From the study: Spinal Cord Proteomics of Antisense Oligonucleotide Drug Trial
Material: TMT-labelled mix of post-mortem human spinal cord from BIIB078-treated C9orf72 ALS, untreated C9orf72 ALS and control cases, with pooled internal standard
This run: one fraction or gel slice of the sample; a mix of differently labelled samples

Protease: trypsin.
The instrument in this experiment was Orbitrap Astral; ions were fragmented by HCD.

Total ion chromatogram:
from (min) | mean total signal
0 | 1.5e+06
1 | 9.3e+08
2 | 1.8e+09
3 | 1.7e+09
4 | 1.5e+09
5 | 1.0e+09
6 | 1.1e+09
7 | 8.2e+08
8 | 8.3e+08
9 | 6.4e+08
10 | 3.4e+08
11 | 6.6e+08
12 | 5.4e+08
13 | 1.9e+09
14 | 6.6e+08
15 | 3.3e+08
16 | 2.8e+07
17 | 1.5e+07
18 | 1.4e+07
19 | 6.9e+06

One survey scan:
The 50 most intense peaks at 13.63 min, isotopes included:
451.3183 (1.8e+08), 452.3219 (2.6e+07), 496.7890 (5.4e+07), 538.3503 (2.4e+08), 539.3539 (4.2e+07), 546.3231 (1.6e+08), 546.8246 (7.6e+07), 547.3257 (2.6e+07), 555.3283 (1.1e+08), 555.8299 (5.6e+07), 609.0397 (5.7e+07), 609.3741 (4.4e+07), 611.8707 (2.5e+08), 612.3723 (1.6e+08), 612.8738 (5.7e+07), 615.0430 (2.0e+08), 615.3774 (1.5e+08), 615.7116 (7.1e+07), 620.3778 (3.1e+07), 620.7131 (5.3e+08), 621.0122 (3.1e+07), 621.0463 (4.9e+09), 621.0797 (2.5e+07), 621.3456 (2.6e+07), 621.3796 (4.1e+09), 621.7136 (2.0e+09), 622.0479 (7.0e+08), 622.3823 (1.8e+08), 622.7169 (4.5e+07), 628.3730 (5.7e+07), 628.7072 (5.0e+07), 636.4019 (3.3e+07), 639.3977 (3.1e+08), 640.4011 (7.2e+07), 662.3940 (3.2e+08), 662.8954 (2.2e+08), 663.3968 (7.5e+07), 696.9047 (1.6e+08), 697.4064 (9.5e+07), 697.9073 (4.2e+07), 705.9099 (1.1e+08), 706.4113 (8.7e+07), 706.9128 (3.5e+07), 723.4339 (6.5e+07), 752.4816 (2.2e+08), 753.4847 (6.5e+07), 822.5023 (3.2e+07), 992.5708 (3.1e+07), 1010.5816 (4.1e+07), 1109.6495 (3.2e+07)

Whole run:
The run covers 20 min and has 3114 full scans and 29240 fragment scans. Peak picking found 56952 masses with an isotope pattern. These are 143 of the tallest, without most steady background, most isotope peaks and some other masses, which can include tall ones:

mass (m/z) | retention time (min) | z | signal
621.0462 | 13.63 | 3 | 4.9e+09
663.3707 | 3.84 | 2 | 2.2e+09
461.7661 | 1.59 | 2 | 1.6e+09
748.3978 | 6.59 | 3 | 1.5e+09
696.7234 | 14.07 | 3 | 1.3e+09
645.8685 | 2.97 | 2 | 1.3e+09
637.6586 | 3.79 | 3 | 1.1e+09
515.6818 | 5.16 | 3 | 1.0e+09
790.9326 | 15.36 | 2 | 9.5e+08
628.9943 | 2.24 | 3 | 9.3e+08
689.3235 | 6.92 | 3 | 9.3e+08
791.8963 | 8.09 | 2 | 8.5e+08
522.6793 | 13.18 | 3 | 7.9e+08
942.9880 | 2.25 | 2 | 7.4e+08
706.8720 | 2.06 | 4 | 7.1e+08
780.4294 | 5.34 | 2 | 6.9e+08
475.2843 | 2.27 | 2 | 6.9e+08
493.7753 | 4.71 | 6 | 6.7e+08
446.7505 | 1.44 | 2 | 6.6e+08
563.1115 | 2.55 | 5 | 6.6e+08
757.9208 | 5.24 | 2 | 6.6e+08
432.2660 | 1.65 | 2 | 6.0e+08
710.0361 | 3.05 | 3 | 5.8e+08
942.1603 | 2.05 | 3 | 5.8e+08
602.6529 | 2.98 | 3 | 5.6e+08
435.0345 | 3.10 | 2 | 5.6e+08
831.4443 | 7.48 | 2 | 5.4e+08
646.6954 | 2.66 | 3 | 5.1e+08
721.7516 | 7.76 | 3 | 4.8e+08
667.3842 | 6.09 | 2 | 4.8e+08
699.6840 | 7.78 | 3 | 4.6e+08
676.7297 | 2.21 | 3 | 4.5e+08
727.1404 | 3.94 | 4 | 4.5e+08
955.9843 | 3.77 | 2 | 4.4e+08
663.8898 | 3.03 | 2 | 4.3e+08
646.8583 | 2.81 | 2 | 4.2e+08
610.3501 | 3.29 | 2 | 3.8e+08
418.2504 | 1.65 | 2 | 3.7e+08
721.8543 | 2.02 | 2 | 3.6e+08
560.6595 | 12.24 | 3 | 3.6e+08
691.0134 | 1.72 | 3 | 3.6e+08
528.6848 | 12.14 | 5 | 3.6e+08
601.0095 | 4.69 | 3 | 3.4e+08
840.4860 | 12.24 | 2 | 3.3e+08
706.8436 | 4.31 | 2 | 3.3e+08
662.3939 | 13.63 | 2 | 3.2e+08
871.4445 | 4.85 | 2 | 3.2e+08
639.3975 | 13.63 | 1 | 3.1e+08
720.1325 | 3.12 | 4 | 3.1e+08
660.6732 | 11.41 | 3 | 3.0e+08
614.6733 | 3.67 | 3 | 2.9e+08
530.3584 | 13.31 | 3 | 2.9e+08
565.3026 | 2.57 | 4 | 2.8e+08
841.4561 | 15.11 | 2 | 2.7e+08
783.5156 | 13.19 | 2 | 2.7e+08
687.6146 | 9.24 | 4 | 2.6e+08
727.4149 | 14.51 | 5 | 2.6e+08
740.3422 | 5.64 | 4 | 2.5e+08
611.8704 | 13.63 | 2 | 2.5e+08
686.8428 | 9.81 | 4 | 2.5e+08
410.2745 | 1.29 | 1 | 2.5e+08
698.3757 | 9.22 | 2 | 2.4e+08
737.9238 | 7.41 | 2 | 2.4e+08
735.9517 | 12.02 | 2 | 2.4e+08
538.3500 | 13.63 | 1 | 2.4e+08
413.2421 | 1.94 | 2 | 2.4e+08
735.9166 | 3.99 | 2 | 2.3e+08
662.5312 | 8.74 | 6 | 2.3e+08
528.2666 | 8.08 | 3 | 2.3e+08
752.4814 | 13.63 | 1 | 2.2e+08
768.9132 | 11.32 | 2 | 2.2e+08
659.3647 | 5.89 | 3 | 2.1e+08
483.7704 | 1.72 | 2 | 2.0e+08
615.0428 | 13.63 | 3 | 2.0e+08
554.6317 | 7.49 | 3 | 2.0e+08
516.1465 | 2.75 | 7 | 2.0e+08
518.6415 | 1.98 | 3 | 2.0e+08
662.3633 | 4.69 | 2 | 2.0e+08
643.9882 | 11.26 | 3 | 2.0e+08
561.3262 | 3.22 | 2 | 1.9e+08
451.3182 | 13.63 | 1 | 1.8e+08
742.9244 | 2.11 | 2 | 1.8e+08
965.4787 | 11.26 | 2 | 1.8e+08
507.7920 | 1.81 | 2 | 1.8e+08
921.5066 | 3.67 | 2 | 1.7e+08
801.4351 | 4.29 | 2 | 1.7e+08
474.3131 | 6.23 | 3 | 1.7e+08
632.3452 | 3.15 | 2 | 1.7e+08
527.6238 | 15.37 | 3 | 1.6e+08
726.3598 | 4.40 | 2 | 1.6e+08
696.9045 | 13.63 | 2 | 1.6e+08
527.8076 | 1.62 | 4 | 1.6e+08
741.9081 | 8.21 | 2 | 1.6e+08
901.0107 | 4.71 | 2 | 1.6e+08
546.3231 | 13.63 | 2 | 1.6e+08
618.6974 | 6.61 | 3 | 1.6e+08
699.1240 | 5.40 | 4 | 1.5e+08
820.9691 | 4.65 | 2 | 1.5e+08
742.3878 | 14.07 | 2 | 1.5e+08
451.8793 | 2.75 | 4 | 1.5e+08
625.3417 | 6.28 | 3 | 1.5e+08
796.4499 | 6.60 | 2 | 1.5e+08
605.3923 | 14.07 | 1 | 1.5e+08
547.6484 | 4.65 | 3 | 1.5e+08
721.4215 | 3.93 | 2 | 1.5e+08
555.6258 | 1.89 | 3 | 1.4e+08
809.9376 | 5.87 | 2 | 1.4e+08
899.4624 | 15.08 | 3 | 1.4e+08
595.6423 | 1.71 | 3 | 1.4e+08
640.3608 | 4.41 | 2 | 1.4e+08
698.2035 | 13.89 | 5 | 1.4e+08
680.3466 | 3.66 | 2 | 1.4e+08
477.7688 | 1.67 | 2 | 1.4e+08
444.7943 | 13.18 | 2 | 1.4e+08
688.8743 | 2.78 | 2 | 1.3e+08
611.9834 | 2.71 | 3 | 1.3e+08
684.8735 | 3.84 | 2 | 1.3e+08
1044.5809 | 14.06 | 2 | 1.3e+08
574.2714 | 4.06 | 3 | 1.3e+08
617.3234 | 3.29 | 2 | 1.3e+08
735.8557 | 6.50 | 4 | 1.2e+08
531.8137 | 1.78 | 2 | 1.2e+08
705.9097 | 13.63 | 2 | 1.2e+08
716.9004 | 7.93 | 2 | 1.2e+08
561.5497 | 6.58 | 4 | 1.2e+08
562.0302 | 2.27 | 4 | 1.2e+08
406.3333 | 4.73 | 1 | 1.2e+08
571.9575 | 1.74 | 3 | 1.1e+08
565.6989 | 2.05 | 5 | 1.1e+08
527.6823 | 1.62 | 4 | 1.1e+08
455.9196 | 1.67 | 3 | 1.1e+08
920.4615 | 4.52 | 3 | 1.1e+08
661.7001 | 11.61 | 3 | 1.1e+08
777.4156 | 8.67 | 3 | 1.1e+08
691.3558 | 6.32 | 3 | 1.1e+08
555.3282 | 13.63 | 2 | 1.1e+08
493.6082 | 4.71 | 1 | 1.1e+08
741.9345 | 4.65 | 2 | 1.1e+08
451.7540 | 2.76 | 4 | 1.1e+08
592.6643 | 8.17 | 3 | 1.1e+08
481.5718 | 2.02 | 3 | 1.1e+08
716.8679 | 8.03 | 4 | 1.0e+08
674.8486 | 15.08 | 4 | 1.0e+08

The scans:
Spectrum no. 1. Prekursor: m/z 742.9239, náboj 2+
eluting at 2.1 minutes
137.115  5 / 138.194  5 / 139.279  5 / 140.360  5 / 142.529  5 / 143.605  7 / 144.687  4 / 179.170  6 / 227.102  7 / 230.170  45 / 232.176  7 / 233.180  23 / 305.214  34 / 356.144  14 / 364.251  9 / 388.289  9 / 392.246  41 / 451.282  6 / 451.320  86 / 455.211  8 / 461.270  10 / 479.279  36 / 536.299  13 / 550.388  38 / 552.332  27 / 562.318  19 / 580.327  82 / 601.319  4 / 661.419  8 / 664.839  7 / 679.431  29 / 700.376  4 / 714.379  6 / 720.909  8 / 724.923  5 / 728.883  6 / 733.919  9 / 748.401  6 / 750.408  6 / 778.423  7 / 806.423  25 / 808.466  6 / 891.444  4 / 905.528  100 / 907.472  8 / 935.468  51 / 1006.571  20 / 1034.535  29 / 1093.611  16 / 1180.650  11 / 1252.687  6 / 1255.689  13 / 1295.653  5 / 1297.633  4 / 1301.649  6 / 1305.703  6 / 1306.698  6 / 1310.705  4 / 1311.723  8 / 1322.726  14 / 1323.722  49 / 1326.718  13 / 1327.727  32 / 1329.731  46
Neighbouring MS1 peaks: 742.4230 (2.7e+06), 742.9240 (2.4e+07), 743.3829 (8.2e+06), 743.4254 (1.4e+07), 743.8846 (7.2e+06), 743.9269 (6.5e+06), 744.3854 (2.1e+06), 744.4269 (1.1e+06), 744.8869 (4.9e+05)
Peak labels:
451.320,y1 +K[+304.2071]
550.388,y2 +V
679.431,y3 +E
808.466,y4 +E
905.528,y5 +P
1006.571,y6 +T
1093.611,y7 +S
392.246,b1 +[+304.2071]-S
479.279,b2 +S
580.327,b3 +T
806.423,b5 +PE
935.468,b6 +E
1034.535,b7 +V
661.419,y3-18
461.270,b2-18
562.318,b3-18
364.251,a1
451.282,a2
552.332,a3
778.423,a5
907.472,a6
733.919,p-18^2+
227.102,internal PE
356.144,internal PEE
455.211,internal PEEV
305.214,tag ion
Putative peptide: [+304.2071]-SSTPEEVK[+304.2071], 99%
From: Cofilin-1 (CFL1, P23528)

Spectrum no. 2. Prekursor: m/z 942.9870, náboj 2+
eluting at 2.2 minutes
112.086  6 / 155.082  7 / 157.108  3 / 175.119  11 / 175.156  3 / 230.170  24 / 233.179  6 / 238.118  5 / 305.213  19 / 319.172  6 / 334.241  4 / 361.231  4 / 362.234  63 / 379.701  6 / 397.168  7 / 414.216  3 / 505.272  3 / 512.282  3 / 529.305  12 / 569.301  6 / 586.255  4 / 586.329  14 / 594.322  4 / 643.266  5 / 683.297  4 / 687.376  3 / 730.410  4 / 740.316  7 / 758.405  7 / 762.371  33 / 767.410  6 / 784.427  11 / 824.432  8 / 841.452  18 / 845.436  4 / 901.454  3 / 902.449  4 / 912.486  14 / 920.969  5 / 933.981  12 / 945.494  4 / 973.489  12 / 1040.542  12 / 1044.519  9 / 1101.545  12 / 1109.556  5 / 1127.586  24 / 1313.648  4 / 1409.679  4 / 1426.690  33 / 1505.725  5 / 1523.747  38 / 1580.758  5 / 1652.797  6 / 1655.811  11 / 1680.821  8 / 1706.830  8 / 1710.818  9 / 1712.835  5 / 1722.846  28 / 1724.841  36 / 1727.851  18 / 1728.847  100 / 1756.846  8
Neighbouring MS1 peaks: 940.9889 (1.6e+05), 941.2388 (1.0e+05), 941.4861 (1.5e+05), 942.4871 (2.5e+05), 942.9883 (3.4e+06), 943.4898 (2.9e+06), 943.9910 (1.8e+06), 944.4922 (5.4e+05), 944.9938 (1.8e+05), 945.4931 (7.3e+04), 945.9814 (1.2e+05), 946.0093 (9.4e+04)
Peak labels:
175.119,y1 +R
319.172,y3 +GS
529.305,y5 +PI
586.329,y6 +G
687.376,y7 +T
784.427,y8 +P
841.452,y9 +G
912.486,y10 +A
1040.542,y12 +GA
1127.586,y13 +S
1313.648,y15 +GE
1426.690,y16 +P[+15.9949]
1523.747,y17 +P
762.371,y17^2+
362.234,b1 +[+304.2071]-G
758.405,b5
845.436,b6 +S
902.449,b7 +G
973.489,b8 +A
1044.519,b9 +A
1101.545,b10 +G
157.108,y1-18
512.282,y5-17
569.301,y6-17
767.410,y8-17
824.432,y9-17
1109.556,y13-18
1409.679,y16-17
1505.725,y17-18
334.241,a1
945.494,a8
933.981,p-18^2+
155.082,internal GP
397.168,internal PP[+15.9949]GE
112.086,R-17 immonium
305.213,tag ion
Putative peptide: [+304.2071]-GPP[+15.9949]GESGAAGPTGPIGSR, 90%
From: Collagen alpha-2(I) chain (COL1A2, P08123)

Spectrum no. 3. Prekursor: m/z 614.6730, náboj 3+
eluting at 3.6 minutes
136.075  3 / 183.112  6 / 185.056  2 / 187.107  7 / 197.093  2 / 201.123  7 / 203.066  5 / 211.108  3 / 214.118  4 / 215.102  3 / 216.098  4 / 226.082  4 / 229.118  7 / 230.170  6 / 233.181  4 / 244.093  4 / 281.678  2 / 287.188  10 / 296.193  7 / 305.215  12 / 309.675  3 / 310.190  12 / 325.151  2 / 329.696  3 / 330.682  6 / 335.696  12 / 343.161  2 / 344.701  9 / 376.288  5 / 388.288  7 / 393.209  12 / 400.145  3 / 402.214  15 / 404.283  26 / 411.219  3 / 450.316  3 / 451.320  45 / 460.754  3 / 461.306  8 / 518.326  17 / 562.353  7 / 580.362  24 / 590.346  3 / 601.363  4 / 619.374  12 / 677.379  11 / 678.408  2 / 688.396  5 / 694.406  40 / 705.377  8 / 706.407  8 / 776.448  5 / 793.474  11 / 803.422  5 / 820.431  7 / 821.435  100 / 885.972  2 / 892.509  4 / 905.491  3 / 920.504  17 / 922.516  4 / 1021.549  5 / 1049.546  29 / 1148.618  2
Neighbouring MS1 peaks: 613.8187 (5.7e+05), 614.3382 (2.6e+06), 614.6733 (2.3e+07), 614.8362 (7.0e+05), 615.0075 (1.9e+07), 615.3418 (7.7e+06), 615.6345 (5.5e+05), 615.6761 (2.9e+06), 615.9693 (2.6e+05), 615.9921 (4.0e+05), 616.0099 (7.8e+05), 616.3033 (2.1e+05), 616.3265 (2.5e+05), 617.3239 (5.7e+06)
Peak labels:
451.320,y1 +K[+304.2071]
580.362,y2 +E
694.406,y3 +N
793.474,y4 +V
922.516,y5 +E
404.283,b1 +[+304.2071]-V
461.306,b2 +G
518.326,b3 +G
619.374,b4 +T
706.407,b5 +S
821.435,b6 +D
920.504,b7 +V
1049.546,b8 +E
1148.618,b9 +V
562.353,y2-18
281.678,y2-18^2+
677.379,y3-17
776.448,y4-17
905.491,y5-17
601.363,b4-18
688.396,b5-18
803.422,b6-18
376.288,a1
678.408,a5
892.509,a7
1021.549,a8
185.056,internal SD-18
187.107,internal DV-28
201.123,internal VE-28
203.066,internal SD
211.108,internal VE-18
214.118,internal VN
215.102,internal DV
216.098,internal GGT
226.082,internal NE-18
229.118,internal VE
244.093,internal NE
325.151,internal EVN-18
343.161,internal EVN
305.215,tag ion
Putative peptide: [+304.2071]-VGGTSDVEVNEK[+304.2071], 99%
From: 60 kDa heat shock protein, mitochondrial (HSPD1, P10809)

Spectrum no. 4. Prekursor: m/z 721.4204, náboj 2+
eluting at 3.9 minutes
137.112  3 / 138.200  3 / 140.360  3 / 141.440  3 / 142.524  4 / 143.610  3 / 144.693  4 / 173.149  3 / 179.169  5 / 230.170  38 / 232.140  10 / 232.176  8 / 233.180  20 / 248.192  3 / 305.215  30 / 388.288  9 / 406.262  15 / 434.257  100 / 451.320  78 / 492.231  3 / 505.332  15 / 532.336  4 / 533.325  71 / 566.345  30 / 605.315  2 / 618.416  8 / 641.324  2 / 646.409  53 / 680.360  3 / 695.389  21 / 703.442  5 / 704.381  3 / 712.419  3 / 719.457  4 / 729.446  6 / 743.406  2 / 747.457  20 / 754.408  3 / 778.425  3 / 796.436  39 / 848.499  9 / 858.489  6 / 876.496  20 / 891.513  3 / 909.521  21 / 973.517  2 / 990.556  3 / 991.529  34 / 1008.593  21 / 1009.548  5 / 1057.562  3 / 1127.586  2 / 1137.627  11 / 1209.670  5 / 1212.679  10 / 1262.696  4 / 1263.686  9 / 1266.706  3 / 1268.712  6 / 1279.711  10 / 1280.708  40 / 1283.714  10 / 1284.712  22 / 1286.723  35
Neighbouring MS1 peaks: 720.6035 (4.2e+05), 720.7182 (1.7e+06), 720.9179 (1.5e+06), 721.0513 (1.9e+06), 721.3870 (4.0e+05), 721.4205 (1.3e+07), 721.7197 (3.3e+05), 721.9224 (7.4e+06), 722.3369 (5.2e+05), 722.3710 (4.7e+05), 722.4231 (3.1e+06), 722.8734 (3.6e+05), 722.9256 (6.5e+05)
Peak labels:
451.320,y1 +K[+304.2071]
566.345,y2 +D
695.389,y3 +E
796.436,y4 +T
909.521,y5 +L
1008.593,y6 +V
434.257,b1 +[+304.2071]-E
533.325,b2 +V
646.409,b3 +L
747.457,b4 +T
876.496,b5 +E
991.529,b6 +D
778.425,y4-18
891.513,y5-18
729.446,b4-18
858.489,b5-18
973.517,b6-18
406.262,a1
505.332,a2
618.416,a3
719.457,a4
848.499,a5
712.419,p-18^2+
305.215,tag ion
Putative peptide: [+304.2071]-EVLTEDK[+304.2071], 99%
From: Ubiquitin-like modifier-activating enzyme 1 (UBA1, P22314)

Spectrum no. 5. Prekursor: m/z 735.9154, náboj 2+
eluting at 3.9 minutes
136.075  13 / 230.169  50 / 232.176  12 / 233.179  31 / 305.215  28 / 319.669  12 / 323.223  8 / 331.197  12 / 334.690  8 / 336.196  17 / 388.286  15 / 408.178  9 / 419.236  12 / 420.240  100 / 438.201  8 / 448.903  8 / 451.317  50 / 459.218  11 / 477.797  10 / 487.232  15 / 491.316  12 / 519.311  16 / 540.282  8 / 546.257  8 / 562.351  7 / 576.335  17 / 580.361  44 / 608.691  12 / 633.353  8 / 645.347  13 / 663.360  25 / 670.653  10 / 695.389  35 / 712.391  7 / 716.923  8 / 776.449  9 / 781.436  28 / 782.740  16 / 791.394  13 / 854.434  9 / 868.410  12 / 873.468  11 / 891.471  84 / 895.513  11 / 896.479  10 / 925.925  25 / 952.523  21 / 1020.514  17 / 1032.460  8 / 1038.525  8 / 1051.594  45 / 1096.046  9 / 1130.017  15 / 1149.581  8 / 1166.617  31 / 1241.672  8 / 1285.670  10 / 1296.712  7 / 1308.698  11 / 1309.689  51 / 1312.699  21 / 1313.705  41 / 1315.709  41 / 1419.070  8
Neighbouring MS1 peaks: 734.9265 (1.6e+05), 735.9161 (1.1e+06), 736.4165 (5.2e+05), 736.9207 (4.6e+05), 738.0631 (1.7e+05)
Peak labels:
451.317,y1 +K[+304.2071]
580.361,y2 +E
695.389,y3 +D
895.513,y5 +SL
952.523,y6 +G
1051.594,y7 +V
420.240,b1 +[+304.2071]-D
519.311,b2 +V
576.335,b3 +G
663.360,b4 +S
776.449,b5 +L
891.471,b6 +D
1020.514,b7 +E
562.351,y2-18
645.347,b4-18
873.468,b6-18
491.316,a2
305.215,tag ion
Putative peptide: [+304.2071]-DVGSLDEK[+304.2071], 99%
From: Protein S100-A13 (S100A13, Q99584)

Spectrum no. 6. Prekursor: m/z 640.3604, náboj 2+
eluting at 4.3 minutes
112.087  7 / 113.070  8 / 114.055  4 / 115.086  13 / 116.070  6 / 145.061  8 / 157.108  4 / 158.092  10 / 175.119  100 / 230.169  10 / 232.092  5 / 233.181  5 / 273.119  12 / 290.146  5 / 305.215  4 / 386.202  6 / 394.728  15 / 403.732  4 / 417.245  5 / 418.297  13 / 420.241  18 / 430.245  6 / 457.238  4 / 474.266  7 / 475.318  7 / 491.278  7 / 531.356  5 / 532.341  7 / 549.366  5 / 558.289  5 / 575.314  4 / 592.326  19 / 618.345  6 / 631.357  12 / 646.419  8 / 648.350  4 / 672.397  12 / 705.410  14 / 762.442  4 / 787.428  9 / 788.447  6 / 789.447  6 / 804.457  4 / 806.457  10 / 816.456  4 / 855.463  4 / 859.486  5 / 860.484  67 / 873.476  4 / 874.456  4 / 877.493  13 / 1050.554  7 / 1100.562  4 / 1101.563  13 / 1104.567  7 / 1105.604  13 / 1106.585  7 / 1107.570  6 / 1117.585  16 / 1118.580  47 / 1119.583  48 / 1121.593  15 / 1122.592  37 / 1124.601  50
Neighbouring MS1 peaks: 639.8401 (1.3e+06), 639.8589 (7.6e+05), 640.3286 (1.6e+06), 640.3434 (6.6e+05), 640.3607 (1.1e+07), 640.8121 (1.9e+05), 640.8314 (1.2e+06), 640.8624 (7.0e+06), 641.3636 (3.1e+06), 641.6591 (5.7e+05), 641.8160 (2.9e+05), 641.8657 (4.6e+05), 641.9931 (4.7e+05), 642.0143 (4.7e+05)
Peak labels:
175.119,y1 +R
290.146,y2 +D
474.266,y4 +AL
575.314,y5 +T
789.447,y7 +TL
860.484,y8 +A
420.241,b1 +[+304.2071]-D
491.278,b2 +A
592.326,b3 +T
705.410,b4 +L
806.457,b5 +T
877.493,b6 +A
1105.604,b8 +LD
157.108,y1-18
158.092,y1-17
273.119,y2-17
386.202,y3-17
457.238,y4-17
558.289,y5-17
788.447,b5-18
859.486,b6-18
631.357,p-18^2+
112.087,R-17 immonium
305.215,tag ion
Putative peptide: [+304.2071]-DATLTALDR, 99%
From: Trifunctional enzyme subunit alpha, mitochondrial (HADHA, P40939)

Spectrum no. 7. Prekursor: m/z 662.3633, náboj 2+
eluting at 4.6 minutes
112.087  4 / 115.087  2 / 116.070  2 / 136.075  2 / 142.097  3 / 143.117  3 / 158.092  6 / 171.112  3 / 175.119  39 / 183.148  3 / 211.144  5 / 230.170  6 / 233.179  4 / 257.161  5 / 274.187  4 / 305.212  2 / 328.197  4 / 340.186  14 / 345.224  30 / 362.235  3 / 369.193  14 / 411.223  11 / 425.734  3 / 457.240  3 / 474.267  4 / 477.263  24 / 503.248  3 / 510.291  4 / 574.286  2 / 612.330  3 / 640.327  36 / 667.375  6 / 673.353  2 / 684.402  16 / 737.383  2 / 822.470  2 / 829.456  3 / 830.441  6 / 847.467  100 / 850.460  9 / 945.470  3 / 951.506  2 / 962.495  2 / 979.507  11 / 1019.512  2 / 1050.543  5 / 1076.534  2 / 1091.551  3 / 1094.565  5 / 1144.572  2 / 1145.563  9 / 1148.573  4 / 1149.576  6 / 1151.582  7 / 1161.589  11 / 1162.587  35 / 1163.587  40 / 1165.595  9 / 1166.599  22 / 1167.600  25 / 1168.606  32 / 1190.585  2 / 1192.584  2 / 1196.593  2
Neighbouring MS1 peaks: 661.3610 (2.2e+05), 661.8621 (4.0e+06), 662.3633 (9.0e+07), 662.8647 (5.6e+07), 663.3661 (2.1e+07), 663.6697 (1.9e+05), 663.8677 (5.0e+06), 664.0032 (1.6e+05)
Peak labels:
175.119,y1 +R
274.187,y2 +V
345.224,y3 +A
474.267,y4 +E
684.402,y6 +PL
847.467,y7 +Y
962.495,y8 +D
362.235,b1 +[+304.2071]-G
477.263,b2 +D
640.327,b3 +Y
737.383,b4 +P
850.460,b5 +L
979.507,b6 +E
1050.543,b7 +A
158.092,y1-17
257.161,y2-17
328.197,y3-17
457.240,y4-17
667.375,y6-17
829.456,y7-18
830.441,y7-17
945.470,y8-17
612.330,a3
822.470,a5
951.506,a6
143.117,internal AV-28
171.112,internal AV
183.148,internal PL-28
211.144,internal PL
340.186,internal PLE
411.223,internal PLEA
503.248,internal YPLE
510.291,internal PLEAV
112.087,R-17 immonium
136.075,Y immonium
305.212,tag ion
Putative peptide: [+304.2071]-GDYPLEAVR, 99%
From: Pyruvate kinase PKM (PKM, P14618)

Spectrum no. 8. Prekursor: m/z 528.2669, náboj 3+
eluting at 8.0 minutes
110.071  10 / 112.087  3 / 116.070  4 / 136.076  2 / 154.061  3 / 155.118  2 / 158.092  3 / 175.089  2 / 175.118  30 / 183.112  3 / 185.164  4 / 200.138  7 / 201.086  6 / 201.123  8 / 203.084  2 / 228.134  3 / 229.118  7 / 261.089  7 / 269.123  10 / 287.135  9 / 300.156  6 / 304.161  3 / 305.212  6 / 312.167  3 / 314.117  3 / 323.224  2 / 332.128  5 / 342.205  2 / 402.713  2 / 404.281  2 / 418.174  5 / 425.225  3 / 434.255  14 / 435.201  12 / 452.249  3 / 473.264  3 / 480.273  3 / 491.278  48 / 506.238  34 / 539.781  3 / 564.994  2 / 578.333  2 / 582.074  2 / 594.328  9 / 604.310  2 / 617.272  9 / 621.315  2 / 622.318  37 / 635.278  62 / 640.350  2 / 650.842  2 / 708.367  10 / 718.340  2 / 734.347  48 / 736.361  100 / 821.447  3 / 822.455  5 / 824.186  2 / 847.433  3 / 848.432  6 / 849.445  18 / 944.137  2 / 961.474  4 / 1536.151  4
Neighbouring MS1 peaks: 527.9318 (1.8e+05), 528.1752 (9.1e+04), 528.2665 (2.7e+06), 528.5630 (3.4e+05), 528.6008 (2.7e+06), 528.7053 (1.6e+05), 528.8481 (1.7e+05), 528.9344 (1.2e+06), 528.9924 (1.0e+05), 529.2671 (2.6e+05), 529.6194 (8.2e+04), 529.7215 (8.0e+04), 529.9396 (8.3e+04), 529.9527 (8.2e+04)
Peak labels:
175.118,y1 +R
304.161,y2 +E
435.201,y3 +M
506.238,y4 +A
635.278,y5 +E
734.347,y6 +V
847.433,y7 +I
961.474,y8 +N
434.255,b1 +[+304.2071]-E
491.278,b2 +G
622.318,b3 +M
736.361,b4 +N
849.445,b5 +I
158.092,y1-17
287.135,y2-17
418.174,y3-17
617.272,y5-18
473.264,b2-18
604.310,b3-18
594.328,a3
708.367,a4
821.447,a5
175.089,internal AM-28
200.138,internal NI-28
201.086,internal EA
201.123,internal VE-28
203.084,internal AM
228.134,internal NI
229.118,internal VE
261.089,internal ME
300.156,internal VEA
314.117,internal EAM-18
332.128,internal EAM
112.087,R-17 immonium
305.212,tag ion
Putative peptide: [+304.2071]-EGMNIVEAMER, 99%
From: Peptidyl-prolyl cis-trans isomerase A (PPIA, P62937)

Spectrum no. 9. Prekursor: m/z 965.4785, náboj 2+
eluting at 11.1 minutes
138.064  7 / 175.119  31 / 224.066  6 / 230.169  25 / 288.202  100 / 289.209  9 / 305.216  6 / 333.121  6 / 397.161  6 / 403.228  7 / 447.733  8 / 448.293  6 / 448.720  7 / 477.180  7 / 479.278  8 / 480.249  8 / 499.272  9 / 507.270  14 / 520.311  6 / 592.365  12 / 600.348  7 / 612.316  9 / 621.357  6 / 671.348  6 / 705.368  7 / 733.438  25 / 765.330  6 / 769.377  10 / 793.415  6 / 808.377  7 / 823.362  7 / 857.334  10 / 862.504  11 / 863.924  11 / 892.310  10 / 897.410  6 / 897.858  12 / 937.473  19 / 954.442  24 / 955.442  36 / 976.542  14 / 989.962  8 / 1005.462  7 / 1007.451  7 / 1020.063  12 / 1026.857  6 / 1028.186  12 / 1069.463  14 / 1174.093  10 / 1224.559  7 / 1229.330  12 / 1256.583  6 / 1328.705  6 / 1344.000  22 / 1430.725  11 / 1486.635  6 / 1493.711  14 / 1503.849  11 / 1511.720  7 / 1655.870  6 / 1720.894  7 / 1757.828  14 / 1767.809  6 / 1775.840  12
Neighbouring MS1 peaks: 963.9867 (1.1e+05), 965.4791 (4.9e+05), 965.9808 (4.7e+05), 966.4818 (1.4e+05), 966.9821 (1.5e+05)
Peak labels:
175.119,y1 +R
288.202,y2 +L
403.228,y3 +D
897.410,y7
954.442,y8 +G
1069.463,y9 +D
507.270,b2 +[+304.2071]-DS
733.438,b4 +LL
479.278,a2
592.365,a3
Putative peptide: [+304.2071]-DSLLQDGEFSMDLR, 99%
From: Profilin-1 (PFN1, P07737)

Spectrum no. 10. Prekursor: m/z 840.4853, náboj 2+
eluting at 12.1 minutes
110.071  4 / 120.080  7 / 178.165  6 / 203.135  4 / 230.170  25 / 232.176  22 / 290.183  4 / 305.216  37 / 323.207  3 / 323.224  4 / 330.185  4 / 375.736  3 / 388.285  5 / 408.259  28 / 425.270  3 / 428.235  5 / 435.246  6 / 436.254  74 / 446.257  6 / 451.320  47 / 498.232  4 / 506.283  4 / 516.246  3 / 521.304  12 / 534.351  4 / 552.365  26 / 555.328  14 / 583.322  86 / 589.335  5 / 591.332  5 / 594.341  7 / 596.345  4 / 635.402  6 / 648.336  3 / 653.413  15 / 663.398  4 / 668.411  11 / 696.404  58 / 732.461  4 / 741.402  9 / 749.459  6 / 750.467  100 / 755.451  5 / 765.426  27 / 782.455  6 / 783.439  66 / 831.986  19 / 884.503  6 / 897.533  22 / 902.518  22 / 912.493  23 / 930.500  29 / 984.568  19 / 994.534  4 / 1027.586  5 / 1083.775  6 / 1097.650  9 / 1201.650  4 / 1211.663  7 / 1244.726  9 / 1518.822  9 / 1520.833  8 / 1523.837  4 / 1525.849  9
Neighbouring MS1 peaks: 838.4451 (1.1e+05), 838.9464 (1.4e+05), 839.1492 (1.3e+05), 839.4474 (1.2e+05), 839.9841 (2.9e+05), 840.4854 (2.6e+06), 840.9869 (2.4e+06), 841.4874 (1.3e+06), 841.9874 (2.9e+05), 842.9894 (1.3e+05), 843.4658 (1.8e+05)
Peak labels:
451.320,y1 +K[+304.2071]
552.365,y2 +T
653.413,y3 +T
750.467,y4 +P
375.736,y4^2+
897.533,y5 +F
984.568,y6 +S
1097.650,y7 +L
1244.726,y8 +F
436.254,b1 +[+304.2071]-M
583.322,b2 +F
696.404,b3 +L
783.439,b4 +S
930.500,b5 +F
534.351,y2-18
635.402,y3-18
732.461,y4-18
765.426,b4-18
912.493,b5-18
408.259,a1
555.328,a2
668.411,a3
120.080,F immonium
305.216,tag ion
Putative peptide: [+304.2071]-MFLSFPTTK[+304.2071], 99%
From: Hemoglobin subunit alpha (HBA1, P69905) (or a close relative)

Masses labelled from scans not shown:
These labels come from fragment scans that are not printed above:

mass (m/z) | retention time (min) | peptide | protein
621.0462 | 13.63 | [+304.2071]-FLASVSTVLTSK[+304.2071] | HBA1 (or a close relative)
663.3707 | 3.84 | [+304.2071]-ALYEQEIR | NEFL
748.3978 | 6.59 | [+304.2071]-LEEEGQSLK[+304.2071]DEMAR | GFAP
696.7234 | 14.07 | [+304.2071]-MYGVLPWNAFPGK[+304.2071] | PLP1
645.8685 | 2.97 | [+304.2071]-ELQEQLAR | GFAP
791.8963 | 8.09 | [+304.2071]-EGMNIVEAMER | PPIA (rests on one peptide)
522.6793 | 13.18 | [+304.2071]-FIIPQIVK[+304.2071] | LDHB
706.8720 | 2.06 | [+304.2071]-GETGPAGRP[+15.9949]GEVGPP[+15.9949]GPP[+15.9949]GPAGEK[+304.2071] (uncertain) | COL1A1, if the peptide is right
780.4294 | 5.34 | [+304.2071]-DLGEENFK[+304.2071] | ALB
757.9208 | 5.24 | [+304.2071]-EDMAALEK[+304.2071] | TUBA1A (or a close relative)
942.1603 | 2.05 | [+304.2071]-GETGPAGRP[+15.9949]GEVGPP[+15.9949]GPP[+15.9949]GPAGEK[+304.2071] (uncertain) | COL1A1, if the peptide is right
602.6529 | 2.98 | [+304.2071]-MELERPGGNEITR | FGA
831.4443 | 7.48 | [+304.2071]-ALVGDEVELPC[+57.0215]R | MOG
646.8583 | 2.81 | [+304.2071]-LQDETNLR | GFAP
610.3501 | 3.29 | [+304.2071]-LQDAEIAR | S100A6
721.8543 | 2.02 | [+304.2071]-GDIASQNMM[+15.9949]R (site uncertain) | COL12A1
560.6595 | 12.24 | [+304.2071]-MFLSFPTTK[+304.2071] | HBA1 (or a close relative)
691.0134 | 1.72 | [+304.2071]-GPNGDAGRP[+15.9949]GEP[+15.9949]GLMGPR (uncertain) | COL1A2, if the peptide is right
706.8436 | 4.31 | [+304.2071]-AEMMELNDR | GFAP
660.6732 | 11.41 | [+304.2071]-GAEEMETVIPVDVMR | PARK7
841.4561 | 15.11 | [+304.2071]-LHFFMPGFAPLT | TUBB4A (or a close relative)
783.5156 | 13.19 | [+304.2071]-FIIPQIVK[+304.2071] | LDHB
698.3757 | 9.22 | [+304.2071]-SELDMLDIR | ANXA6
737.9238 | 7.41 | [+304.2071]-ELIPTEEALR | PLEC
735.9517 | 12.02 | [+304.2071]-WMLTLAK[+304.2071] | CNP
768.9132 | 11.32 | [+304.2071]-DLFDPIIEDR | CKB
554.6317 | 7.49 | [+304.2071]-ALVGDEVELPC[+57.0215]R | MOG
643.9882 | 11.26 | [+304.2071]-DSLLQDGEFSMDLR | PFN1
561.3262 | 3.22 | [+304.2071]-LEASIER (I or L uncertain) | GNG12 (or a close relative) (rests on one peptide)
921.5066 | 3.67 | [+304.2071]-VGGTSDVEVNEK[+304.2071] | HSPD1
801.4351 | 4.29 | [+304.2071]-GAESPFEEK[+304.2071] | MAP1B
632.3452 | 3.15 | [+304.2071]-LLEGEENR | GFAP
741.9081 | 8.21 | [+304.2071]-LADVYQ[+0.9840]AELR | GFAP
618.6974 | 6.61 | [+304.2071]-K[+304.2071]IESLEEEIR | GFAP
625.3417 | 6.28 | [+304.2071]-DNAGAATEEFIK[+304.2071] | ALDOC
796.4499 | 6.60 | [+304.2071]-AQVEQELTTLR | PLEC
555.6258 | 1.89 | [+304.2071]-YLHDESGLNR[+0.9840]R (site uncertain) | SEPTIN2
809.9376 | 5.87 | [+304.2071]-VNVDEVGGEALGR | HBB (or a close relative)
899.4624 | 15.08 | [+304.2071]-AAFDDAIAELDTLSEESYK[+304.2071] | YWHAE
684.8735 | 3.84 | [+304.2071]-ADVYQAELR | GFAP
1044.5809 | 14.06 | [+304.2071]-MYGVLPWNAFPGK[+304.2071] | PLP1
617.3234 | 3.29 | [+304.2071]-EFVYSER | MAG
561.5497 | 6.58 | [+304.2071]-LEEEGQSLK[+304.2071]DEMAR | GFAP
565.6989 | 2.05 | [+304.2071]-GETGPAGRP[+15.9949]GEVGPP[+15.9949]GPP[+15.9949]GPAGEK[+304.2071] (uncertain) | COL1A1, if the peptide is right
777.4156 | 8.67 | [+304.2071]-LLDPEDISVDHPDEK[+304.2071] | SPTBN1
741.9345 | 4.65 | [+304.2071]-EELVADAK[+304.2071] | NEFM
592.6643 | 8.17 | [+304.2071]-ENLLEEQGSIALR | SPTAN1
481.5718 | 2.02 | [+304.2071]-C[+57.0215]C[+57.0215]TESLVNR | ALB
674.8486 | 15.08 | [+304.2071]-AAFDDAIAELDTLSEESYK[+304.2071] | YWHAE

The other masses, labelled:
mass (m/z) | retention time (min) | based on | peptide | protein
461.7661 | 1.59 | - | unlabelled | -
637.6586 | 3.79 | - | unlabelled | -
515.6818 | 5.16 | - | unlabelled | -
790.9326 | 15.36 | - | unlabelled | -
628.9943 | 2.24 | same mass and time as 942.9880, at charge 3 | [+304.2071]-GPP[+15.9949]GESGAAGPTGPIGSR | COL1A2
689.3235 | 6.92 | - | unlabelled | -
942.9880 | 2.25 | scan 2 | [+304.2071]-GPP[+15.9949]GESGAAGPTGPIGSR | COL1A2
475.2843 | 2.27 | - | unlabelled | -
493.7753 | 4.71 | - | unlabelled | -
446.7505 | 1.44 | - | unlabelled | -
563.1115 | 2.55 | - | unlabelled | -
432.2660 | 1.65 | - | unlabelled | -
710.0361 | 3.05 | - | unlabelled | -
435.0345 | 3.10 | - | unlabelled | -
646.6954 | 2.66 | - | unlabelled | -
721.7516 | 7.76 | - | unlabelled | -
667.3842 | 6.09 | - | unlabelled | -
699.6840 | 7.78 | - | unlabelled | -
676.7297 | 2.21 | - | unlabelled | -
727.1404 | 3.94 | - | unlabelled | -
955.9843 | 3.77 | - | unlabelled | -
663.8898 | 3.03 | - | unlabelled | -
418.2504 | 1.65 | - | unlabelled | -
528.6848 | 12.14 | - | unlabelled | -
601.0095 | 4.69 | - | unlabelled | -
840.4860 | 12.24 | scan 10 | [+304.2071]-MFLSFPTTK[+304.2071] | HBA1 (or a close relative)
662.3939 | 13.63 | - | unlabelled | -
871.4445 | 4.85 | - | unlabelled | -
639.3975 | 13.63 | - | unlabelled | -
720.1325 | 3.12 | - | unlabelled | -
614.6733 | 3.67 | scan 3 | [+304.2071]-VGGTSDVEVNEK[+304.2071] | HSPD1
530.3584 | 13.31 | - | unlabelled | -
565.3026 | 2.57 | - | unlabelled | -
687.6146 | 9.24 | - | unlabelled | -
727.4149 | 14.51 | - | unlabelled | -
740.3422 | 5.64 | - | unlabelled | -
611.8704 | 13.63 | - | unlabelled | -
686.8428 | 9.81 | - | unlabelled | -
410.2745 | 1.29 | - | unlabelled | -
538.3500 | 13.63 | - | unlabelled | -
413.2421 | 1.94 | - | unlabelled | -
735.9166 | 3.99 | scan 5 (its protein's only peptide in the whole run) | [+304.2071]-DVGSLDEK[+304.2071] | S100A13 (rests on one peptide)
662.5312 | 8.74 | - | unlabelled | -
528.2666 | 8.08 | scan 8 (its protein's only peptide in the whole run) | [+304.2071]-EGMNIVEAMER | PPIA (rests on one peptide)
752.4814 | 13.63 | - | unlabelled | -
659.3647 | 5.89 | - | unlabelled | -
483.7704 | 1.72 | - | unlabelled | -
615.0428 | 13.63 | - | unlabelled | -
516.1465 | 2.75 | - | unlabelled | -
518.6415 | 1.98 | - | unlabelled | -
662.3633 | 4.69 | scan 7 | [+304.2071]-GDYPLEAVR | PKM
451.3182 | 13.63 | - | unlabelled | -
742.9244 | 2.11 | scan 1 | [+304.2071]-SSTPEEVK[+304.2071] | CFL1
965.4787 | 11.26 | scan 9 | [+304.2071]-DSLLQDGEFSMDLR | PFN1
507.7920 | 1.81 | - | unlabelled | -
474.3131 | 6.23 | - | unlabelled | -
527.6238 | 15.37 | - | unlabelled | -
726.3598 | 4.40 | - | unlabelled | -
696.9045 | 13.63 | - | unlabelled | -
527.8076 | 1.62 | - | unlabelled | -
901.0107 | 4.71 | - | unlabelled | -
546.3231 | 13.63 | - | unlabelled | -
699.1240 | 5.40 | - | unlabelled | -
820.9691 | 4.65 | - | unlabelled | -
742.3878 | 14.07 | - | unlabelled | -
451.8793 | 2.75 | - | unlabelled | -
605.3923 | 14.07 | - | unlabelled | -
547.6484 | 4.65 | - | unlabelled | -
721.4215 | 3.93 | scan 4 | [+304.2071]-EVLTEDK[+304.2071] | UBA1
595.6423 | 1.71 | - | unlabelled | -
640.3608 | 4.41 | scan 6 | [+304.2071]-DATLTALDR | HADHA
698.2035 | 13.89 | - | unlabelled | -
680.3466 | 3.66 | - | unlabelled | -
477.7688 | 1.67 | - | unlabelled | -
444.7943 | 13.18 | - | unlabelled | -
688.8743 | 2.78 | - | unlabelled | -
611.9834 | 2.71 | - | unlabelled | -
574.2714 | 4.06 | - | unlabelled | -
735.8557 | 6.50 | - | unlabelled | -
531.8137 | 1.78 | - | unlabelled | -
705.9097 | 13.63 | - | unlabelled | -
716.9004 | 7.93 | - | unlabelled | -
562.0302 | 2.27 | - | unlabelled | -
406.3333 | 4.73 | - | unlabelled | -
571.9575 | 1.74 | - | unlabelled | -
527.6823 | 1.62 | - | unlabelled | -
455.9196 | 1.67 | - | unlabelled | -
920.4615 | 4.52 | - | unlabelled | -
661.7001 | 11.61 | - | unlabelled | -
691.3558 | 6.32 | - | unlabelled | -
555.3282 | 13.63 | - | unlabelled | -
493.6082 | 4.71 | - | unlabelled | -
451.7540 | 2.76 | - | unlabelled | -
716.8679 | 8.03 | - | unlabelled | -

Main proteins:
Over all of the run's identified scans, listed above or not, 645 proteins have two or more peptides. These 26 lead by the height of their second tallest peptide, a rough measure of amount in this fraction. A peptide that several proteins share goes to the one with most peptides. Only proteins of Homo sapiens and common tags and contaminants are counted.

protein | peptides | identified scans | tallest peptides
Glial fibrillary acidic protein (GFAP, P14136) | 53 | 91 | 1.5e+09 1.3e+09 4.2e+08
Hemoglobin subunit alpha (HBA1, P69905) | 10 | 38 | 4.9e+09 3.6e+08 2.6e+07
Collagen alpha-2(I) chain (COL1A2, P08123) | 8 | 15 | 9.3e+08 3.6e+08 2.7e+07
60 kDa heat shock protein, mitochondrial (HSPD1, P10809) | 6 | 10 | 2.9e+08 1.8e+08 7.1e+06
Plectin (PLEC, Q15149) | 29 | 40 | 2.4e+08 1.5e+08 1.8e+07
Albumin (ALB, P02768) | 22 | 36 | 6.9e+08 1.1e+08 2.6e+07
Microtubule-associated protein 1B (MAP1B, P46821) | 21 | 29 | 1.7e+08 1.0e+08 2.5e+07
Spectrin alpha chain, non-erythrocytic 1 (SPTAN1, Q13813) | 33 | 49 | 1.1e+08 9.7e+07 8.9e+07
Pyruvate kinase PKM (PKM, P14618) | 13 | 17 | 2.0e+08 9.1e+07 9.3e+06
Neurofilament heavy polypeptide (NEFH, P12036) | 15 | 20 | 1.2e+08 6.9e+07 4.1e+07
Profilin-1 (PFN1, P07737) | 4 | 12 | 2.0e+08 6.2e+07 1.4e+06
Spectrin beta chain, non-erythrocytic 1 (SPTBN1, Q01082) | 19 | 30 | 1.1e+08 6.1e+07 4.1e+07
Myelin proteolipid protein (PLP1, P60201) | 10 | 40 | 1.3e+09 5.7e+07 2.9e+07
Neurofilament medium polypeptide (NEFM, P07197) | 20 | 34 | 1.1e+08 5.6e+07 2.4e+07
Hemoglobin subunit beta (HBB, P68871) | 14 | 23 | 1.4e+08 5.2e+07 3.0e+07
Fructose-bisphosphate aldolase A (ALDOA, P04075) | 5 | 7 | 3.7e+08 4.8e+07 2.2e+06
Neural cell adhesion molecule 1 (NCAM1, P13591) | 5 | 7 | 7.5e+07 4.6e+07 3.5e+07
Vimentin (VIM, P08670) | 18 | 32 | 7.8e+07 4.4e+07 3.8e+07
Laminin subunit beta-2 (LAMB2, P55268) | 8 | 11 | 5.3e+07 4.0e+07 2.4e+07
Myelin basic protein (MBP, P02686) | 7 | 14 | 8.9e+07 3.9e+07 1.4e+07
Myristoylated alanine-rich C-kinase substrate (MARCKS, P29966) | 8 | 13 | 8.8e+07 3.8e+07 1.8e+07
Ezrin (EZR, P15311) | 3 | 5 | 6.9e+07 3.7e+07 1.8e+05
Calmodulin-1 (CALM1, P0DP23) | 3 | 11 | 3.5e+08 3.5e+07 0
Stress-70 protein, mitochondrial (HSPA9, P38646) | 5 | 9 | 5.3e+07 3.3e+07 8.0e+06
Myelin-associated glycoprotein (MAG, P20916) | 4 | 6 | 1.3e+08 3.2e+07 6.9e+05
MICOS complex subunit MIC60 (IMMT, Q16891) | 4 | 6 | 5.6e+07 3.2e+07 1.2e+07